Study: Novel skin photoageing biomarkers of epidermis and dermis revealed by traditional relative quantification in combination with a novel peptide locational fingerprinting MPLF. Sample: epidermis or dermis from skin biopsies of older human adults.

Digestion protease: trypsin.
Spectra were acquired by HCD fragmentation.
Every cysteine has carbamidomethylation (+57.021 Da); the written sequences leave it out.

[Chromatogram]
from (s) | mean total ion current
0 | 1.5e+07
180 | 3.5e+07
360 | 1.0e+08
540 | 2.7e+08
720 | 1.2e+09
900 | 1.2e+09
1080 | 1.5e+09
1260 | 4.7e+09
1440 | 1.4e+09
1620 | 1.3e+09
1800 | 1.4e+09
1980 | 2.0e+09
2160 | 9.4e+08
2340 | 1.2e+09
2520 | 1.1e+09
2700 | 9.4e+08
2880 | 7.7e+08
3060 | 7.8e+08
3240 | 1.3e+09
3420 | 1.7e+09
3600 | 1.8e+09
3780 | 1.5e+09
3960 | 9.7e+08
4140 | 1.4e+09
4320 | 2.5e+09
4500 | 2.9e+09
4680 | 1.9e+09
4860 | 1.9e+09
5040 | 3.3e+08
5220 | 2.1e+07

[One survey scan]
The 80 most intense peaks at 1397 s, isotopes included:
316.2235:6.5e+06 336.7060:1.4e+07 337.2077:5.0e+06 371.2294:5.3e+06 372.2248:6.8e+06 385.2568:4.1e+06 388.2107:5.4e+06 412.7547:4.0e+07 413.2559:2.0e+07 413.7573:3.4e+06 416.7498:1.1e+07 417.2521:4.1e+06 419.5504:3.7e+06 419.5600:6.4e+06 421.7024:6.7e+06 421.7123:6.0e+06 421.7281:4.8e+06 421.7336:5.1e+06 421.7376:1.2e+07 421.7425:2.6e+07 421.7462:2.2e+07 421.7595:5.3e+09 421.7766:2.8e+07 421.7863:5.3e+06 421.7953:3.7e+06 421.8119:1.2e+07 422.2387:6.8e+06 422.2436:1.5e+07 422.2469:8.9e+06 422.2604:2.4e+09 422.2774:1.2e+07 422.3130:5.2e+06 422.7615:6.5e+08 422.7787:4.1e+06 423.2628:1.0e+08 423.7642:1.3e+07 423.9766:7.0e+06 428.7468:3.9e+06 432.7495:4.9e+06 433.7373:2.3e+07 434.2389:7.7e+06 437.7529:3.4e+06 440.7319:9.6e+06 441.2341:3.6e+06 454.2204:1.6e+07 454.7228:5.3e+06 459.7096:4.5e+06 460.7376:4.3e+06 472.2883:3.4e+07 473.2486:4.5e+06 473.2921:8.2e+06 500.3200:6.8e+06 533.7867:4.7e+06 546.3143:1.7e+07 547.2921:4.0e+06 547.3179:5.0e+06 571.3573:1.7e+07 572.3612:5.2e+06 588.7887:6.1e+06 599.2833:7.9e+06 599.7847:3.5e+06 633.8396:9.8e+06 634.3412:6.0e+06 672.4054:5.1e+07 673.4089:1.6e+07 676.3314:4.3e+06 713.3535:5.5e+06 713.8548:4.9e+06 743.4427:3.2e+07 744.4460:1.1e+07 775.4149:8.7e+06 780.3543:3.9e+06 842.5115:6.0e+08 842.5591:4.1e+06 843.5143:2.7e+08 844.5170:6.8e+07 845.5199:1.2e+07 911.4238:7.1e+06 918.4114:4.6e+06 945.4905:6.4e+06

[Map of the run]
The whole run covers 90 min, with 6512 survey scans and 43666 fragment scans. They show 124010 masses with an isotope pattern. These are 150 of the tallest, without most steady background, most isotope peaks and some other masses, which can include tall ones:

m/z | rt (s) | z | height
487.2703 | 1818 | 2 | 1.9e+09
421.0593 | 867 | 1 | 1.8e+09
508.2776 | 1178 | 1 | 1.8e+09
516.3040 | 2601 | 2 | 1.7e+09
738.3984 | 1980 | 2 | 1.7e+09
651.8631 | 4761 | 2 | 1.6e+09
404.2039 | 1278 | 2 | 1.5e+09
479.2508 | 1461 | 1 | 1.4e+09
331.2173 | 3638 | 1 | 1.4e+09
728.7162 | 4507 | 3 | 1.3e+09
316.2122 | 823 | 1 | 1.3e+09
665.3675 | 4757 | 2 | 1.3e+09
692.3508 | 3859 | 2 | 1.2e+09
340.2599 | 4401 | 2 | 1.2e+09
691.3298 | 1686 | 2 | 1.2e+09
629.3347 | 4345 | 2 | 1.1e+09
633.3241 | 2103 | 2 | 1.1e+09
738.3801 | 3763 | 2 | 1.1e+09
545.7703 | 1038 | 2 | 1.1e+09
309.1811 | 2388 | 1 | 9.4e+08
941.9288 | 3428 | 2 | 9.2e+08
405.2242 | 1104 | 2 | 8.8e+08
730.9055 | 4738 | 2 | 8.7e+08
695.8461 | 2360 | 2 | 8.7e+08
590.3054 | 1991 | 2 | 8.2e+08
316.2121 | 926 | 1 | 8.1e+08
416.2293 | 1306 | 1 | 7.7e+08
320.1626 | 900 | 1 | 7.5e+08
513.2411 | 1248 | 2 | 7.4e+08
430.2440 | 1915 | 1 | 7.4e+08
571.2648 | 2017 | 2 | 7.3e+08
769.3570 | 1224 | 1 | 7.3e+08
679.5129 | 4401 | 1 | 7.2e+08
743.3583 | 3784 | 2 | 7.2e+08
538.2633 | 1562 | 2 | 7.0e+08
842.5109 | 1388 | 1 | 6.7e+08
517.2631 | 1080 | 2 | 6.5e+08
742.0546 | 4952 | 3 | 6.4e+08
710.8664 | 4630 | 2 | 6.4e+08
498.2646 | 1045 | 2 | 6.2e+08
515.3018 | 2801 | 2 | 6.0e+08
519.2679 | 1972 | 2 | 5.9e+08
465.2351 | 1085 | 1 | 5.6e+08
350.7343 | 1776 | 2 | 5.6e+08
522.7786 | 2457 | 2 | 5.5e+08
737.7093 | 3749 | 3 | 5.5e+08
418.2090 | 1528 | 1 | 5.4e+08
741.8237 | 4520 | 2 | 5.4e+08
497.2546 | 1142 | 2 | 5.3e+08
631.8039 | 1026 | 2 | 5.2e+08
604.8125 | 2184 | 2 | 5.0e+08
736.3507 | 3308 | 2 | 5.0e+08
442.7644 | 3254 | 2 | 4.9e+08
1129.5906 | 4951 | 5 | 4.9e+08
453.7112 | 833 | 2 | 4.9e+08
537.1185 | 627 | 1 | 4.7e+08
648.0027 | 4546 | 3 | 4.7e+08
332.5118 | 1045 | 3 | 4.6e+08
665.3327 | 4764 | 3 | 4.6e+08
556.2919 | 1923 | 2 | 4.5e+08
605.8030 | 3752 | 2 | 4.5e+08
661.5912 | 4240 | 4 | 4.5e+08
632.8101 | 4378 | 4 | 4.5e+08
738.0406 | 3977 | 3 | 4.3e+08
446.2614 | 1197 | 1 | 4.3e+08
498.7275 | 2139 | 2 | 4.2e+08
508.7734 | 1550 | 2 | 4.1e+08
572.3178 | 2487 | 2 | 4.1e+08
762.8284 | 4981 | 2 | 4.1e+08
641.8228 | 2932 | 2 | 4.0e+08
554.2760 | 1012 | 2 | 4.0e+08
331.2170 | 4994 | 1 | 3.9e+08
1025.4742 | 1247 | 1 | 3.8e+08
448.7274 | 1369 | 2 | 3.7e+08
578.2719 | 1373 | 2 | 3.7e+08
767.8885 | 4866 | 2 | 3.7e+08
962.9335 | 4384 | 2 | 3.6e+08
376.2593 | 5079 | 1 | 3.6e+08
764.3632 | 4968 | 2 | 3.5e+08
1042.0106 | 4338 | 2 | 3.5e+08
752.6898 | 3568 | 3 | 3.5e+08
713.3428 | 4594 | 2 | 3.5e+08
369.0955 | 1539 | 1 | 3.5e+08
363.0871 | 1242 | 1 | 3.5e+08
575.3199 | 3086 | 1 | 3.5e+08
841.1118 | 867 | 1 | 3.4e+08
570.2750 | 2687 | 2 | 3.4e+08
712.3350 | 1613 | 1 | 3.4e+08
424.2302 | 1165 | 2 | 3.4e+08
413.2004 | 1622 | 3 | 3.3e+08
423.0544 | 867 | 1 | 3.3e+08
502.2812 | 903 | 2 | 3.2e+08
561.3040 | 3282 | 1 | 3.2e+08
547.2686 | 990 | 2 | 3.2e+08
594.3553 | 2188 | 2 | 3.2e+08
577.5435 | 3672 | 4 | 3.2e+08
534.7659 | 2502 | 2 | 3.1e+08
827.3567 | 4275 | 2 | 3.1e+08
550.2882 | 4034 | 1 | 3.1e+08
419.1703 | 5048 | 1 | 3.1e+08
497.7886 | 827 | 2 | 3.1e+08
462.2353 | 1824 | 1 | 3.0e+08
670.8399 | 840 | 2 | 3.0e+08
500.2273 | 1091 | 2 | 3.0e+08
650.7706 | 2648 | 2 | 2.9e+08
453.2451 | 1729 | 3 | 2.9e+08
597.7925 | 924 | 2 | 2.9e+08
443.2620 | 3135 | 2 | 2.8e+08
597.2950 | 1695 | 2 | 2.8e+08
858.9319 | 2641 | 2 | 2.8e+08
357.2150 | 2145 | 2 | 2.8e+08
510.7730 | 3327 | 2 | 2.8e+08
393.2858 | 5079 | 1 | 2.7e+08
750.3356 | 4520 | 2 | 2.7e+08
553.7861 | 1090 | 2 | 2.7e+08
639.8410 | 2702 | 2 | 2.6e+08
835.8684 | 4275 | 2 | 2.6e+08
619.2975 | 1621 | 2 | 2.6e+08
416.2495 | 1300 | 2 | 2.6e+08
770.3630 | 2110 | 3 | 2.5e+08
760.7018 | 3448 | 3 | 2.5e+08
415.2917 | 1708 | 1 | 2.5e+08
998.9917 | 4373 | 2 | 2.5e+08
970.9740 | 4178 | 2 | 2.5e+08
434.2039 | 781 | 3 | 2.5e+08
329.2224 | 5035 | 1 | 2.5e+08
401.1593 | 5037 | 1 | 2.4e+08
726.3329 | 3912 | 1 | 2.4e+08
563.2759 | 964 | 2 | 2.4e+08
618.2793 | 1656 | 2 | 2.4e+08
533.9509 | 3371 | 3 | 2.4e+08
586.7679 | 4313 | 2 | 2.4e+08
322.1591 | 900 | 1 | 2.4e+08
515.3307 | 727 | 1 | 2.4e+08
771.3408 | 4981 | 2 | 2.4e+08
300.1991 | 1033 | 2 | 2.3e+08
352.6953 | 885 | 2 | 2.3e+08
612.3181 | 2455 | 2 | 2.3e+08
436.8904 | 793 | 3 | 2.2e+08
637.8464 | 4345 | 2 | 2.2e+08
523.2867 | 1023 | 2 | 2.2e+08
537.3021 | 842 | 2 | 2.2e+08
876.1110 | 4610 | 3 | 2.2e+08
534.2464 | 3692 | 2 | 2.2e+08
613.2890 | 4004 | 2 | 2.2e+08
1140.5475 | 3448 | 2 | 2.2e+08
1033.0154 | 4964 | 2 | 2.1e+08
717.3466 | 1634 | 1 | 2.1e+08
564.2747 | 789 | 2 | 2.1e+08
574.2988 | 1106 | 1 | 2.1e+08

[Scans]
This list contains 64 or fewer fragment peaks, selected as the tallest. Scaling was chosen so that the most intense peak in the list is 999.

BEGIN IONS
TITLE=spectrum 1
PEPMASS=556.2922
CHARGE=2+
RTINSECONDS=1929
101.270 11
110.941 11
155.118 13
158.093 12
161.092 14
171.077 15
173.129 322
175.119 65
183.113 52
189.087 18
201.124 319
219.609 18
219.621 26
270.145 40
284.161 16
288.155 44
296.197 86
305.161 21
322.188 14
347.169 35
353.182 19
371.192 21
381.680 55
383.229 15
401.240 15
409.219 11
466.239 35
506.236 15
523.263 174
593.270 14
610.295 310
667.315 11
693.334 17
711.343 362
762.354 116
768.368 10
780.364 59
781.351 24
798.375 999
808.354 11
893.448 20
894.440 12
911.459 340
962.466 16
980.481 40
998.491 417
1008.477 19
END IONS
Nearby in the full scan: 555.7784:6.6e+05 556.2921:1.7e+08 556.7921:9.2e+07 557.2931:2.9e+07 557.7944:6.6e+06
Candidate: ISISTSGGSFR (99%)
Peak labels: y1-NH3 = 158.09, internal-ST-CO = 161.09, internal-ST-H2O = 171.08, a2 = 173.13, y1 = 175.12, b2-H2O = 183.11, internal-ST = 189.09, b2 = 201.12, internal-SIS-H2O = 270.15, internal-SIS = 288.16, b3-H2O = 296.20, y2-NH3 = 305.16, y2 = 322.19, y7-H2O²⁺ = 347.17, b4-H2O = 383.23, b4 = 401.24, y3 = 409.22, y4 = 466.24, y5-NH3 = 506.24, y5 = 523.26, y6-NH3 = 593.27, y6 = 610.30, y7-H2O = 693.33, y7 = 711.34, y8-H2O = 780.36, y8-NH3 = 781.35, y8 = 798.38, y9-H2O = 893.45, y9-NH3 = 894.44, y9 = 911.46, y10-H2O = 980.48, y10 = 998.49

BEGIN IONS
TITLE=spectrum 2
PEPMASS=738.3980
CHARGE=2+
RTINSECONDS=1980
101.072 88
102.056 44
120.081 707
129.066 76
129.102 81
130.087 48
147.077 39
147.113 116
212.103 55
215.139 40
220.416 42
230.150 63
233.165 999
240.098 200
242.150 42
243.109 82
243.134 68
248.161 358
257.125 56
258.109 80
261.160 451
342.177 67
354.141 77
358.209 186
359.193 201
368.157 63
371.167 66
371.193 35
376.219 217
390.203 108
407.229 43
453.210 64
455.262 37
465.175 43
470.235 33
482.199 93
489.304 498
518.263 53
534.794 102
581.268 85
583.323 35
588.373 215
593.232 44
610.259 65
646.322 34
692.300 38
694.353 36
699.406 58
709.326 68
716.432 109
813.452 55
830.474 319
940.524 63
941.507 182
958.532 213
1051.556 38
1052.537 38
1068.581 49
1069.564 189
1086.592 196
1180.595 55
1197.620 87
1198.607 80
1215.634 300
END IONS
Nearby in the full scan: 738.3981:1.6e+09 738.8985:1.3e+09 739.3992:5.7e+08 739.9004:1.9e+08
Candidate: FLEQQNQVLQTK (99%)
Peak labels: imm. Q = 101.07, imm. E = 102.06, imm. F = 120.08, y1-H2O = 129.10, y1-NH3 = 130.09, y1 = 147.11, internal-LE-CO = 215.14, y2-H2O = 230.15, a2 = 233.17, internal-EQ-H2O = 240.10, internal-LQ = 242.15, internal-QN = 243.11, internal-LE = 243.13, y2 = 248.16, internal-QQ = 257.13, internal-EQ = 258.11, b2 = 261.16, internal-NQV = 342.18, y3-H2O = 358.21, y3-NH3 = 359.19, internal-QQN = 371.17, internal-LEQ = 371.19, y3 = 376.22, b3 = 390.20, y7-NH3²⁺ = 407.23, internal-NQVL = 455.26, internal-QNQV = 470.24, y4 = 489.30, b4 = 518.26, y9-H2O²⁺ = 534.79, y5 = 588.37, b5 = 646.32, y6-NH3 = 699.41, y6 = 716.43, y7-NH3 = 813.45, y7 = 830.47, y8-H2O = 940.52, y8-NH3 = 941.51, y8 = 958.53, y9-H2O = 1068.58, y9-NH3 = 1069.56, y9 = 1086.59, y10-H2O = 1197.62, y10-NH3 = 1198.61, y10 = 1215.63

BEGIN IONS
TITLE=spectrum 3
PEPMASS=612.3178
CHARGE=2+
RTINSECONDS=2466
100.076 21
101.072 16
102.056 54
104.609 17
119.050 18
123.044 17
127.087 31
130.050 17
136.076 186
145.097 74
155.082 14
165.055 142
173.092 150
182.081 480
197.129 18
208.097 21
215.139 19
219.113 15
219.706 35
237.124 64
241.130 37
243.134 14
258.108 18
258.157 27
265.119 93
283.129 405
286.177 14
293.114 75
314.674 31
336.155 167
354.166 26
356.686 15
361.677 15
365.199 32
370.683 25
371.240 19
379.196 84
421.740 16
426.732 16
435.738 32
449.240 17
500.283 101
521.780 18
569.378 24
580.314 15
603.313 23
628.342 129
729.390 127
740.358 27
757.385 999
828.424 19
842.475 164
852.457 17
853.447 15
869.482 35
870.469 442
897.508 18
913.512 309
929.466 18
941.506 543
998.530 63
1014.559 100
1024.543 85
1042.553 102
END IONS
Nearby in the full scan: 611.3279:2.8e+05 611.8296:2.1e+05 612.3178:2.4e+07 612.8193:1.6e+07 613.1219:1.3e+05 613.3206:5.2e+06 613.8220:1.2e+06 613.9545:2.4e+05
Candidate: TRLEQEIATY (99%)
Peak labels: imm. Q = 101.07, imm. E = 102.06, imm. Y = 136.08, internal-AT-CO = 145.10, internal-AT-H2O = 155.08, internal-AT = 173.09, y1 = 182.08, internal-LE-CO = 215.14, b2-NH3 = 241.13, internal-LE = 243.13, internal-EQ = 258.11, b2 = 258.16, y2-H2O = 265.12, y2 = 283.13, internal-IAT = 286.18, b5²⁺ = 314.67, y3-H2O = 336.16, y3 = 354.17, b6-NH3²⁺ = 370.68, b3 = 371.24, b6²⁺ = 379.20, b7-H2O²⁺ = 426.73, b7²⁺ = 435.74, y4-H2O = 449.24, b4 = 500.28, b9²⁺ = 521.78, prec-H2O²⁺ = 603.31, b5 = 628.34, a6 = 729.39, b6-NH3 = 740.36, b6 = 757.39, a7 = 842.48, b7-H2O = 852.46, b7-NH3 = 853.45, b7 = 870.47, a8 = 913.51, b8 = 941.51, a9 = 1014.56, b9-H2O = 1024.54, b9 = 1042.55

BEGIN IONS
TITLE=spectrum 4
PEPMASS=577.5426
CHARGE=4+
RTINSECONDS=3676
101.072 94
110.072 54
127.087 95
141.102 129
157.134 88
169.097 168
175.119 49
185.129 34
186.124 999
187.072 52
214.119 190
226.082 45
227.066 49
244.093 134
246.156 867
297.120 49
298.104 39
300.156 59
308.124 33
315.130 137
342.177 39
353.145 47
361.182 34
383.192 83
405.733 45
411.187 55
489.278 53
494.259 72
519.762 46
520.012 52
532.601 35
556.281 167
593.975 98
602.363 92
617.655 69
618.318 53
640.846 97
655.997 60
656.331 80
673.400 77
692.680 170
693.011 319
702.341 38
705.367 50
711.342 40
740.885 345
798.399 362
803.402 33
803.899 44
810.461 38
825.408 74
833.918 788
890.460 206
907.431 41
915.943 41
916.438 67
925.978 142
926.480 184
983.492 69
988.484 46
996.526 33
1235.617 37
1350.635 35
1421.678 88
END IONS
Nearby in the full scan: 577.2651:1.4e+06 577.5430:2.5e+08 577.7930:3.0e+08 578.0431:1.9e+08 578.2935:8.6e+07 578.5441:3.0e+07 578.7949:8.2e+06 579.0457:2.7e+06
Candidate: NVQDAIADAEQRGEHALKDAR (99%)
Peak labels: imm. Q = 101.07, imm. H = 110.07, internal-AI-CO = 157.13, y1 = 175.12, internal-AI = 185.13, a2 = 186.12, internal-DA = 187.07, b2 = 214.12, internal-QD = 244.09, y2 = 246.16, internal-DAI = 300.16, internal-QDA = 315.13, b3 = 342.18, y3 = 361.18, y7²⁺ = 405.73, y4 = 489.28, y13³⁺ = 494.26, y14³⁺ = 532.60, y15³⁺ = 556.28, y16³⁺ = 593.98, y5 = 602.36, y17³⁺ = 617.66, y11²⁺ = 640.85, y18³⁺ = 656.00, y18³⁺ iso1 = 656.33, y6 = 673.40, y12²⁺ = 705.37, y13²⁺ = 740.89, y14²⁺ = 798.40, y7 = 810.46, y15-NH3²⁺ = 825.41, y15²⁺ = 833.92, y16²⁺ = 890.46, y17²⁺ = 925.98, y17²⁺ iso1 = 926.48, y18²⁺ = 983.49, y9 = 996.53, b13-H2O = 1350.64

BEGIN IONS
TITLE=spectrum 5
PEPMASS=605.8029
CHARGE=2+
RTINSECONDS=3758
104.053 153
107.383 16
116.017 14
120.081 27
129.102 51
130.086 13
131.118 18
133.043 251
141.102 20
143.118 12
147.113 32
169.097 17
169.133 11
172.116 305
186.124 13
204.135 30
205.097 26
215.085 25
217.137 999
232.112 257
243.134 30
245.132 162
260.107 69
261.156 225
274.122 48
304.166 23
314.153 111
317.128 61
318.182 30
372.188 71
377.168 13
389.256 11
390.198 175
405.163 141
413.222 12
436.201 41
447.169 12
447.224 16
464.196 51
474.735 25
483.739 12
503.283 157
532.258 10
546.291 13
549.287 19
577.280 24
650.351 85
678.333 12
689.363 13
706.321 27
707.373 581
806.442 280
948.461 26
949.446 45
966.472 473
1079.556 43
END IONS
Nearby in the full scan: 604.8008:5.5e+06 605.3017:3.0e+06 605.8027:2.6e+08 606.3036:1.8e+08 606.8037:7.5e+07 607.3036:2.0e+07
Candidate: MICVGFLEGGK (99%)
Peak labels: imm. M = 104.05, imm. F = 120.08, y1-H2O = 129.10, y1-NH3 = 130.09, imm. C(cam) = 133.04, y1 = 147.11, y2-H2O = 186.12, y2 = 204.14, internal-GF = 205.10, a2 = 217.14, internal-CV-CO = 232.11, internal-LE = 243.13, b2 = 245.13, internal-CV = 260.11, y3 = 261.16, internal-IC = 274.12, internal-VGF = 304.17, internal-CVG = 317.13, internal-GFL = 318.18, y4-H2O = 372.19, a3 = 377.17, y4 = 390.20, b3 = 405.16, internal-GFLE = 447.22, internal-CVGF = 464.20, y9-H2O²⁺ = 474.74, y9²⁺ = 483.74, y5 = 503.28, y6 = 650.35, y7-H2O = 689.36, y7 = 707.37, y8 = 806.44, y9-H2O = 948.46, y9-NH3 = 949.45, y9 = 966.47, y10 = 1079.56

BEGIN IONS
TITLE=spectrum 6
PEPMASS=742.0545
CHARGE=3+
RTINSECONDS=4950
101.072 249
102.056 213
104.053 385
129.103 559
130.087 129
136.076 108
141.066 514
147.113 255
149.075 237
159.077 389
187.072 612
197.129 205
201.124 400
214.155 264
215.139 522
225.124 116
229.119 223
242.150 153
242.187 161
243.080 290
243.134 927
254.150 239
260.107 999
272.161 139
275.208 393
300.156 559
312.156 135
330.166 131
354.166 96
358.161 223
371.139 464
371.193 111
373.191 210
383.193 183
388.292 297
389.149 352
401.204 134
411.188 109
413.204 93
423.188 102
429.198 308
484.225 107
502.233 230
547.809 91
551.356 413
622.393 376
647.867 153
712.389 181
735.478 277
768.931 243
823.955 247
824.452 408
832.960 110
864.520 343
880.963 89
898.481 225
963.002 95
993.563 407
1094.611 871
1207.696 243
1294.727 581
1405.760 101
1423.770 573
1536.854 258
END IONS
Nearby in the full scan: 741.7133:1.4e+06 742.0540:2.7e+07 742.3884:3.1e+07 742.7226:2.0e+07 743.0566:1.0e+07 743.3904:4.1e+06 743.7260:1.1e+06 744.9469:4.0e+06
Candidate: ADLEMQIESLTEELAYLKK (99%)
Peak labels: imm. Q = 101.07, imm. E = 102.06, imm. M = 104.05, y1-H2O = 129.10, y1-NH3 = 130.09, imm. Y = 136.08, y1 = 147.11, a2 = 159.08, b2 = 187.07, internal-LT-H2O = 197.13, internal-SL = 201.12, internal-QI-CO = 214.16, internal-LT = 215.14, internal-LE-H2O = 225.12, internal-DL = 229.12, internal-QI = 242.15, internal-LK = 242.19, internal-LE = 243.13, internal-MQ = 260.11, a3 = 272.16, y2 = 275.21, b3 = 300.16, internal-IES-H2O = 312.16, internal-IES = 330.17, internal-DLE = 358.16, internal-EMQ-H2O = 371.14, internal-QIE = 371.19, internal-MQI = 373.19, y3 = 388.29, internal-EMQ = 389.15, a4 = 401.20, b4-H2O = 411.19, b4 = 429.20, internal-LEMQ = 502.23, y9²⁺ = 547.81, y4 = 551.36, y5 = 622.39, y11²⁺ = 647.87, y12²⁺ = 712.39, y6 = 735.48, y13²⁺ = 768.93, y14-H2O²⁺ = 823.96, y14-NH3²⁺ = 824.45, y14²⁺ = 832.96, y7 = 864.52, y15²⁺ = 898.48, y16²⁺ = 963.00, y8 = 993.56, y9 = 1094.61, y10 = 1207.70, y11 = 1294.73, y12-H2O = 1405.76, y12 = 1423.77, y13 = 1536.85

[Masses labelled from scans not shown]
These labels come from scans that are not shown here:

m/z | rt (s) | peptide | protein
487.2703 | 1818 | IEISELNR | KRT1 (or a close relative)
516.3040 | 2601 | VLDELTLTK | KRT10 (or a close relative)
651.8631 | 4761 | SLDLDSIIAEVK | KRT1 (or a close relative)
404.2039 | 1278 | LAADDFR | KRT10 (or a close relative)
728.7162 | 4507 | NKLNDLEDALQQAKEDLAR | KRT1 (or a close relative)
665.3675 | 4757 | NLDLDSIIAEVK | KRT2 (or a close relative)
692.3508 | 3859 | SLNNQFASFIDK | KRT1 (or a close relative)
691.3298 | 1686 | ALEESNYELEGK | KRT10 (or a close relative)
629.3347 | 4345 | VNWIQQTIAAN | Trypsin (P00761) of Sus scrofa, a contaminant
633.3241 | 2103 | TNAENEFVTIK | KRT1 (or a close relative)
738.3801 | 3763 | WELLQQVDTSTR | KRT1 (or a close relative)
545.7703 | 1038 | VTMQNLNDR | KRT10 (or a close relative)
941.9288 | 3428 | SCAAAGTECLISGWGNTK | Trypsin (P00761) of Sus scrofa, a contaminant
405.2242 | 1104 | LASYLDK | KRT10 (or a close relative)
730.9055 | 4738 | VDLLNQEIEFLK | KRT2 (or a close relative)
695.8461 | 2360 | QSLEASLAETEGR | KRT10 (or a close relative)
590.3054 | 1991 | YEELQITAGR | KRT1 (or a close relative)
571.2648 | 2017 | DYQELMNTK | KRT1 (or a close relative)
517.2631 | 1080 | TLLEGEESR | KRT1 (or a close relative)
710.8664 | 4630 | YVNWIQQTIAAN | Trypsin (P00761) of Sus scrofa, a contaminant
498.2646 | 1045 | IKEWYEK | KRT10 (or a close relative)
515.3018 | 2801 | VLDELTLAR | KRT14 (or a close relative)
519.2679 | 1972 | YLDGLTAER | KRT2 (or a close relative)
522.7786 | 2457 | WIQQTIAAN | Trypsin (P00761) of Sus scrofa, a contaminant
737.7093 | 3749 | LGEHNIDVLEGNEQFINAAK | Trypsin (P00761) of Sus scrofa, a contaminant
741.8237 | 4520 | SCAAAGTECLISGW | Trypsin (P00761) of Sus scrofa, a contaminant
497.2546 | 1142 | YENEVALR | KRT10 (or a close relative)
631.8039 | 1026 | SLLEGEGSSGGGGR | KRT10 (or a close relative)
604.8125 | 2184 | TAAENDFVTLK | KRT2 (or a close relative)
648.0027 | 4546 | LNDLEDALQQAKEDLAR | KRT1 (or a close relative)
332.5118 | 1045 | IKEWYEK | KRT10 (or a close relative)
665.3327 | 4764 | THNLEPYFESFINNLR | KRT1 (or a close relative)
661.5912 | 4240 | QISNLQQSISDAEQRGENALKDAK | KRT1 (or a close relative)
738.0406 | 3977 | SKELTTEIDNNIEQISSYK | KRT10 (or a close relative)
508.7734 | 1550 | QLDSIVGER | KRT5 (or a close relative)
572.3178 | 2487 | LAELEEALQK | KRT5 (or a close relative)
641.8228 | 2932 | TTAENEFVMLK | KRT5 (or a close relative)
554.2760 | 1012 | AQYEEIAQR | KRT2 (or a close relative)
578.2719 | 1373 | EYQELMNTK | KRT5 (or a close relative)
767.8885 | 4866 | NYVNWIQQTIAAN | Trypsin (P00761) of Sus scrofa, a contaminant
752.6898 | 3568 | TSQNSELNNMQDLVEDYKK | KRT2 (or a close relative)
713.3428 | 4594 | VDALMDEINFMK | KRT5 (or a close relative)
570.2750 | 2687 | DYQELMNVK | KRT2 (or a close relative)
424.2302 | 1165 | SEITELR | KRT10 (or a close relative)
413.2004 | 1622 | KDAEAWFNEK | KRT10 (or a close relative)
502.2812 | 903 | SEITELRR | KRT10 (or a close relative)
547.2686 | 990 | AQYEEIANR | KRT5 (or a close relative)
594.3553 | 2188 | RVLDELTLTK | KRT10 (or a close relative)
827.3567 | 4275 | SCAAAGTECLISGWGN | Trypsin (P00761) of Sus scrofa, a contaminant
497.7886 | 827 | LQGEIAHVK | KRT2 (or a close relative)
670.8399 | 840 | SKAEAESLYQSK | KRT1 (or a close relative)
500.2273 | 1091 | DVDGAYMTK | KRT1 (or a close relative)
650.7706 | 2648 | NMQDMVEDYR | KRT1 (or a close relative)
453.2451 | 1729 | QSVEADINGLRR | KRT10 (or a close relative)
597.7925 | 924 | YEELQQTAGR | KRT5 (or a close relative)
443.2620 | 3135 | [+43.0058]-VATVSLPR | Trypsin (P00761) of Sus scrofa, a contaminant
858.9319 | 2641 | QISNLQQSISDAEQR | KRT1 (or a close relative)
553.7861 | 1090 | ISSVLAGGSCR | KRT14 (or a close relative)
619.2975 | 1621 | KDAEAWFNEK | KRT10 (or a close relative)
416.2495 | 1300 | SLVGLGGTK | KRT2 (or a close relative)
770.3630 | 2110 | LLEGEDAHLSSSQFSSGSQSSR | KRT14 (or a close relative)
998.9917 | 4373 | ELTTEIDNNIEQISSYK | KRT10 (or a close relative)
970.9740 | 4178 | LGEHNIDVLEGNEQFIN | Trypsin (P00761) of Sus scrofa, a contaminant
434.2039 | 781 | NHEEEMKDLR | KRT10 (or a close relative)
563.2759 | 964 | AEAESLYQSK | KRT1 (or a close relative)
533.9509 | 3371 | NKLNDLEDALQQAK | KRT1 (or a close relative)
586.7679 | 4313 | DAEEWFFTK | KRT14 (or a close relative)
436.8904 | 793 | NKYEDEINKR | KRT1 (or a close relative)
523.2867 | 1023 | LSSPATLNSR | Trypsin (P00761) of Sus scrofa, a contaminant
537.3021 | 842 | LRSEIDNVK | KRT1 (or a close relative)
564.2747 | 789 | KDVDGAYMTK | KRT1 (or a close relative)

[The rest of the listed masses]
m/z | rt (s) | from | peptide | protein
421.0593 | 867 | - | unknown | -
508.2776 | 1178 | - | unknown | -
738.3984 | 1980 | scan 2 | FLEQQNQVLQTK | KRT1 (or a close relative)
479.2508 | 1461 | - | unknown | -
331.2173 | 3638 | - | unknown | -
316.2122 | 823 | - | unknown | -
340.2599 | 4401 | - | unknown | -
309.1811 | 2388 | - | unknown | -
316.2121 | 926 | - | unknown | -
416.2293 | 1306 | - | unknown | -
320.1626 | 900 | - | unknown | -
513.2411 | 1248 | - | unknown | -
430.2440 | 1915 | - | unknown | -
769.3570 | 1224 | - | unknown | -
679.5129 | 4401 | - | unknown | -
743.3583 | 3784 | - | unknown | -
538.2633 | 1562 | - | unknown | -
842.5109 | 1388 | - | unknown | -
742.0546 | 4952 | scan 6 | ADLEMQIESLTEELAYLKK | KRT10 (or a close relative)
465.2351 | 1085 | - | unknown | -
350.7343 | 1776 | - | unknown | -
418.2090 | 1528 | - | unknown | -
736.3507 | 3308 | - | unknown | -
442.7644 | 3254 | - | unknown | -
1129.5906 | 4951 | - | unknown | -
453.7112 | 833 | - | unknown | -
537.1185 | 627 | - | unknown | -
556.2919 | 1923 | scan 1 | ISISTSGGSFR | KRT5 (or a close relative)
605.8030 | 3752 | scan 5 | MICVGFLEGGK | Trypsin (P00761) of Sus scrofa, a contaminant
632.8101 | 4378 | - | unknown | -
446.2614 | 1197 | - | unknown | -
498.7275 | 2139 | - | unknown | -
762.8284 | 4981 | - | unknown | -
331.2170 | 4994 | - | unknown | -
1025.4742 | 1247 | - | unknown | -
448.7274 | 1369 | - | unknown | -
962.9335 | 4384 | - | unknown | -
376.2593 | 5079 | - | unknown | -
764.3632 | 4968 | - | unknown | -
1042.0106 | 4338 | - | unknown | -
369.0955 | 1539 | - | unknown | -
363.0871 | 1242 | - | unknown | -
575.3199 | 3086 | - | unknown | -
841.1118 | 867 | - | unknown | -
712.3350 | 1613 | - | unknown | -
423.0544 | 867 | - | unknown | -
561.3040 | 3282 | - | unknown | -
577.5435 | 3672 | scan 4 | NVQDAIADAEQRGEHALKDAR | KRT2 (or a close relative)
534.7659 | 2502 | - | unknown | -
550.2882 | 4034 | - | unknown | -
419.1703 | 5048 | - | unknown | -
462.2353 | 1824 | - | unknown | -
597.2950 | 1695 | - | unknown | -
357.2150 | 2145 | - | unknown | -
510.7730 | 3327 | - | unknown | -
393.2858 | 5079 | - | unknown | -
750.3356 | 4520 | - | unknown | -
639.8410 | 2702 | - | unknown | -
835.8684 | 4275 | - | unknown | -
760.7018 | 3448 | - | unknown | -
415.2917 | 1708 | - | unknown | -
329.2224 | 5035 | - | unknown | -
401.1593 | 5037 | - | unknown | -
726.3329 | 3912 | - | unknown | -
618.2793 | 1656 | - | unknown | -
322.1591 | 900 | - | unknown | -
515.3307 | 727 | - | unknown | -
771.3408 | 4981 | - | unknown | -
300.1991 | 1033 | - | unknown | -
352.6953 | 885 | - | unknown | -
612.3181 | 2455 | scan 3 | TRLEQEIATY | KRT14 (or a close relative)
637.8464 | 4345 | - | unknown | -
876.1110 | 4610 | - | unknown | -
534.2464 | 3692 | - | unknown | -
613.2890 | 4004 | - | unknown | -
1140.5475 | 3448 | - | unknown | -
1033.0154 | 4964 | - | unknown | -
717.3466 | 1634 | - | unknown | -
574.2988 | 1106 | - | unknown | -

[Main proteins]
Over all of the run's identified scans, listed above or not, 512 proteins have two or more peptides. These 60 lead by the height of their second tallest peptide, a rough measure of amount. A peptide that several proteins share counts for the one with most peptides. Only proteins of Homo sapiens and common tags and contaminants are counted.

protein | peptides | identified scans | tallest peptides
Keratin, type II cytoskeletal 1 (KRT1, P04264) | 150 | 946 | 1.9e+09 1.7e+09 1.6e+09
Keratin, type I cytoskeletal 10 (KRT10, P13645) | 157 | 925 | 1.7e+09 1.5e+09 1.2e+09
Trypsin (P00761, Sus scrofa), a common contaminant | 73 | 458 | 5.3e+09 1.1e+09 9.2e+08
Keratin, type II cytoskeletal 2 epidermal (KRT2, P35908) | 126 | 472 | 1.3e+09 8.7e+08 5.9e+08
Keratin, type II cytoskeletal 5 (KRT5, P13647) | 96 | 401 | 5.3e+08 4.5e+08 4.1e+08
Keratin, type I cytoskeletal 14 (KRT14, P02533) | 93 | 393 | 6.0e+08 2.7e+08 2.5e+08
Histone H2A type 1-D (H2AC7, P20671) (or a close relative) | 9 | 18 | 2.3e+08 1.3e+08 5.5e+07
Histone H4 (H4C1, P62805) | 9 | 26 | 2.1e+08 9.5e+07 4.6e+07
Histone H3.3 (H3-3A, P84243) (or a close relative) | 6 | 13 | 8.3e+07 7.6e+07 4.7e+07
Histone H2B type 1-D (H2BC5, P58876) (or a close relative) | 12 | 21 | 1.9e+08 6.7e+07 3.2e+07
Keratin, type II cytoskeletal 1b (KRT77, Q7Z794) | 33 | 63 | 6.8e+07 6.0e+07 5.0e+07
Keratin, type II cytoskeletal 6B (KRT6B, P04259) | 31 | 62 | 1.2e+08 5.4e+07 2.5e+07
Galectin-7 (LGALS7, P47929) | 12 | 43 | 5.7e+07 4.7e+07 1.4e+07
Albumin (ALB, P02768) | 49 | 84 | 6.2e+07 4.2e+07 3.6e+07
Keratin, type I cytoskeletal 15 (KRT15, P19012) | 28 | 65 | 7.5e+07 4.0e+07 3.6e+07
Actin, cytoplasmic 2 (ACTG1, P63261) | 31 | 57 | 5.9e+07 4.0e+07 3.8e+07
Protein S100-A7 (S100A7, P31151) | 8 | 22 | 7.4e+07 4.0e+07 3.2e+07
Desmoplakin (DSP, P15924) | 210 | 349 | 3.8e+07 3.4e+07 3.2e+07
Filaggrin (FLG, P20930) | 97 | 199 | 6.1e+07 3.4e+07 3.1e+07
Filaggrin-2 (FLG2, Q5D862) | 62 | 101 | 1.0e+08 3.1e+07 2.3e+07
Junction plakoglobin (JUP, P14923) | 43 | 74 | 2.8e+07 2.5e+07 1.9e+07
Desmoglein-1 (DSG1, Q02413) | 26 | 50 | 2.4e+07 2.1e+07 2.1e+07
Keratin, type I cytoskeletal 17 (KRT17, Q04695) | 25 | 46 | 3.6e+07 2.1e+07 2.0e+07
Keratin, type II cuticular Hb6 (KRT86, O43790) | 24 | 40 | 2.3e+07 2.1e+07 2.0e+07
Keratin, type II cytoskeletal 6A (KRT6A, P02538) | 5 | 13 | 2.6e+07 1.9e+07 1.8e+07
Heat shock protein beta-1 (HSPB1, P04792) | 21 | 36 | 2.8e+07 1.7e+07 1.6e+07
Keratinocyte proline-rich protein (KPRP, Q5T749) | 29 | 57 | 3.1e+07 1.6e+07 1.4e+07
Protein S100-A9 (S100A9, P06702) | 9 | 15 | 2.8e+07 1.6e+07 1.1e+07
Calmodulin-like protein 5 (CALML5, Q9NZT1) | 7 | 11 | 1.6e+07 1.6e+07 5.9e+06
Desmocollin-1 (DSC1, Q08554) | 32 | 54 | 2.0e+07 1.5e+07 9.7e+06
Plakophilin-1 (PKP1, Q13835) | 37 | 64 | 1.5e+07 1.4e+07 1.3e+07
Annexin A2 (ANXA2, P07355) | 22 | 30 | 1.5e+07 1.4e+07 1.3e+07
Prelamin-A/C (LMNA, P02545) | 36 | 57 | 1.5e+07 1.3e+07 1.2e+07
Keratin, type I cuticular Ha3-I (KRT33A, O76009) | 24 | 37 | 1.4e+07 1.3e+07 1.3e+07
Elongation factor 1-alpha 1 (EEF1A1, P68104) (or a close relative) | 11 | 18 | 2.6e+07 1.3e+07 8.2e+06
Hemoglobin subunit beta (HBB, P68871) | 12 | 17 | 1.8e+07 1.3e+07 9.2e+06
Histone H1.4 (H1-4, P10412) | 9 | 17 | 2.2e+07 1.3e+07 1.1e+07
Protein S100-A8 (S100A8, P05109) | 7 | 14 | 1.3e+07 1.2e+07 1.1e+07
Epiplakin (EPPK1, P58107) | 60 | 79 | 1.4e+07 1.1e+07 1.1e+07
Suprabasin (SBSN, Q6UWP8) | 36 | 55 | 1.2e+07 1.1e+07 7.8e+06
Glyceraldehyde-3-phosphate dehydrogenase (GAPDH, P04406) | 21 | 32 | 1.2e+07 1.1e+07 8.2e+06
Tubulin alpha-1B chain (TUBA1B, P68363) (or a close relative) | 22 | 29 | 1.2e+07 1.1e+07 8.4e+06
Plectin (PLEC, Q15149) | 127 | 150 | 2.8e+07 1.0e+07 6.2e+06
Tubulin beta-4B chain (TUBB4B, P68371) | 18 | 30 | 1.6e+07 1.0e+07 7.7e+06
Bleomycin hydrolase (BLMH, Q13867) | 20 | 26 | 3.1e+07 9.8e+06 7.6e+06
Cystatin-A (CSTA, P01040) | 10 | 14 | 1.6e+07 9.7e+06 3.7e+06
Zinc-alpha-2-glycoprotein (AZGP1, P25311) | 16 | 31 | 1.0e+07 9.0e+06 8.3e+06
Keratin, type II cytoskeletal 78 (KRT78, Q8N1N4) | 20 | 25 | 9.7e+06 8.8e+06 8.3e+06
Hemoglobin subunit alpha (HBA1, P69905) | 5 | 10 | 9.1e+06 8.7e+06 7.4e+06
Ubiquitin-ribosomal protein eS31 fusion protein (RPS27A, P62979) | 6 | 10 | 1.3e+07 8.5e+06 7.2e+06
Keratin, type II cytoskeletal 73 (KRT73, Q86Y46) | 2 | 4 | 2.1e+07 8.5e+06
ATP synthase F(1) complex subunit alpha, mitochondrial (ATP5F1A, P25705) | 15 | 19 | 8.4e+06 8.3e+06 6.2e+06
Keratinocyte differentiation-associated protein (KRTDAP, P60985) | 7 | 8 | 1.5e+07 8.1e+06 4.6e+06
Keratin, type I cytoskeletal 16 (KRT16, P08779) | 24 | 35 | 1.0e+07 8.0e+06 5.5e+06
Desmocollin-3 (DSC3, Q14574) | 22 | 36 | 8.9e+06 7.4e+06 7.2e+06
Vimentin (VIM, P08670) | 22 | 24 | 1.2e+07 7.4e+06 4.2e+06
Keratin, type II cytoskeletal 80 (KRT80, Q6KB66) | 15 | 16 | 7.3e+06 7.0e+06 5.9e+06
Heat shock 70 kDa protein 1A (HSPA1A, P0DMV8) | 21 | 30 | 7.2e+06 6.4e+06 4.8e+06
Caspase-14 (CASP14, P31944) | 14 | 22 | 1.0e+07 6.4e+06 6.3e+06
Protein POF1B (POF1B, Q8WVV4) | 20 | 24 | 8.4e+06 6.2e+06 4.8e+06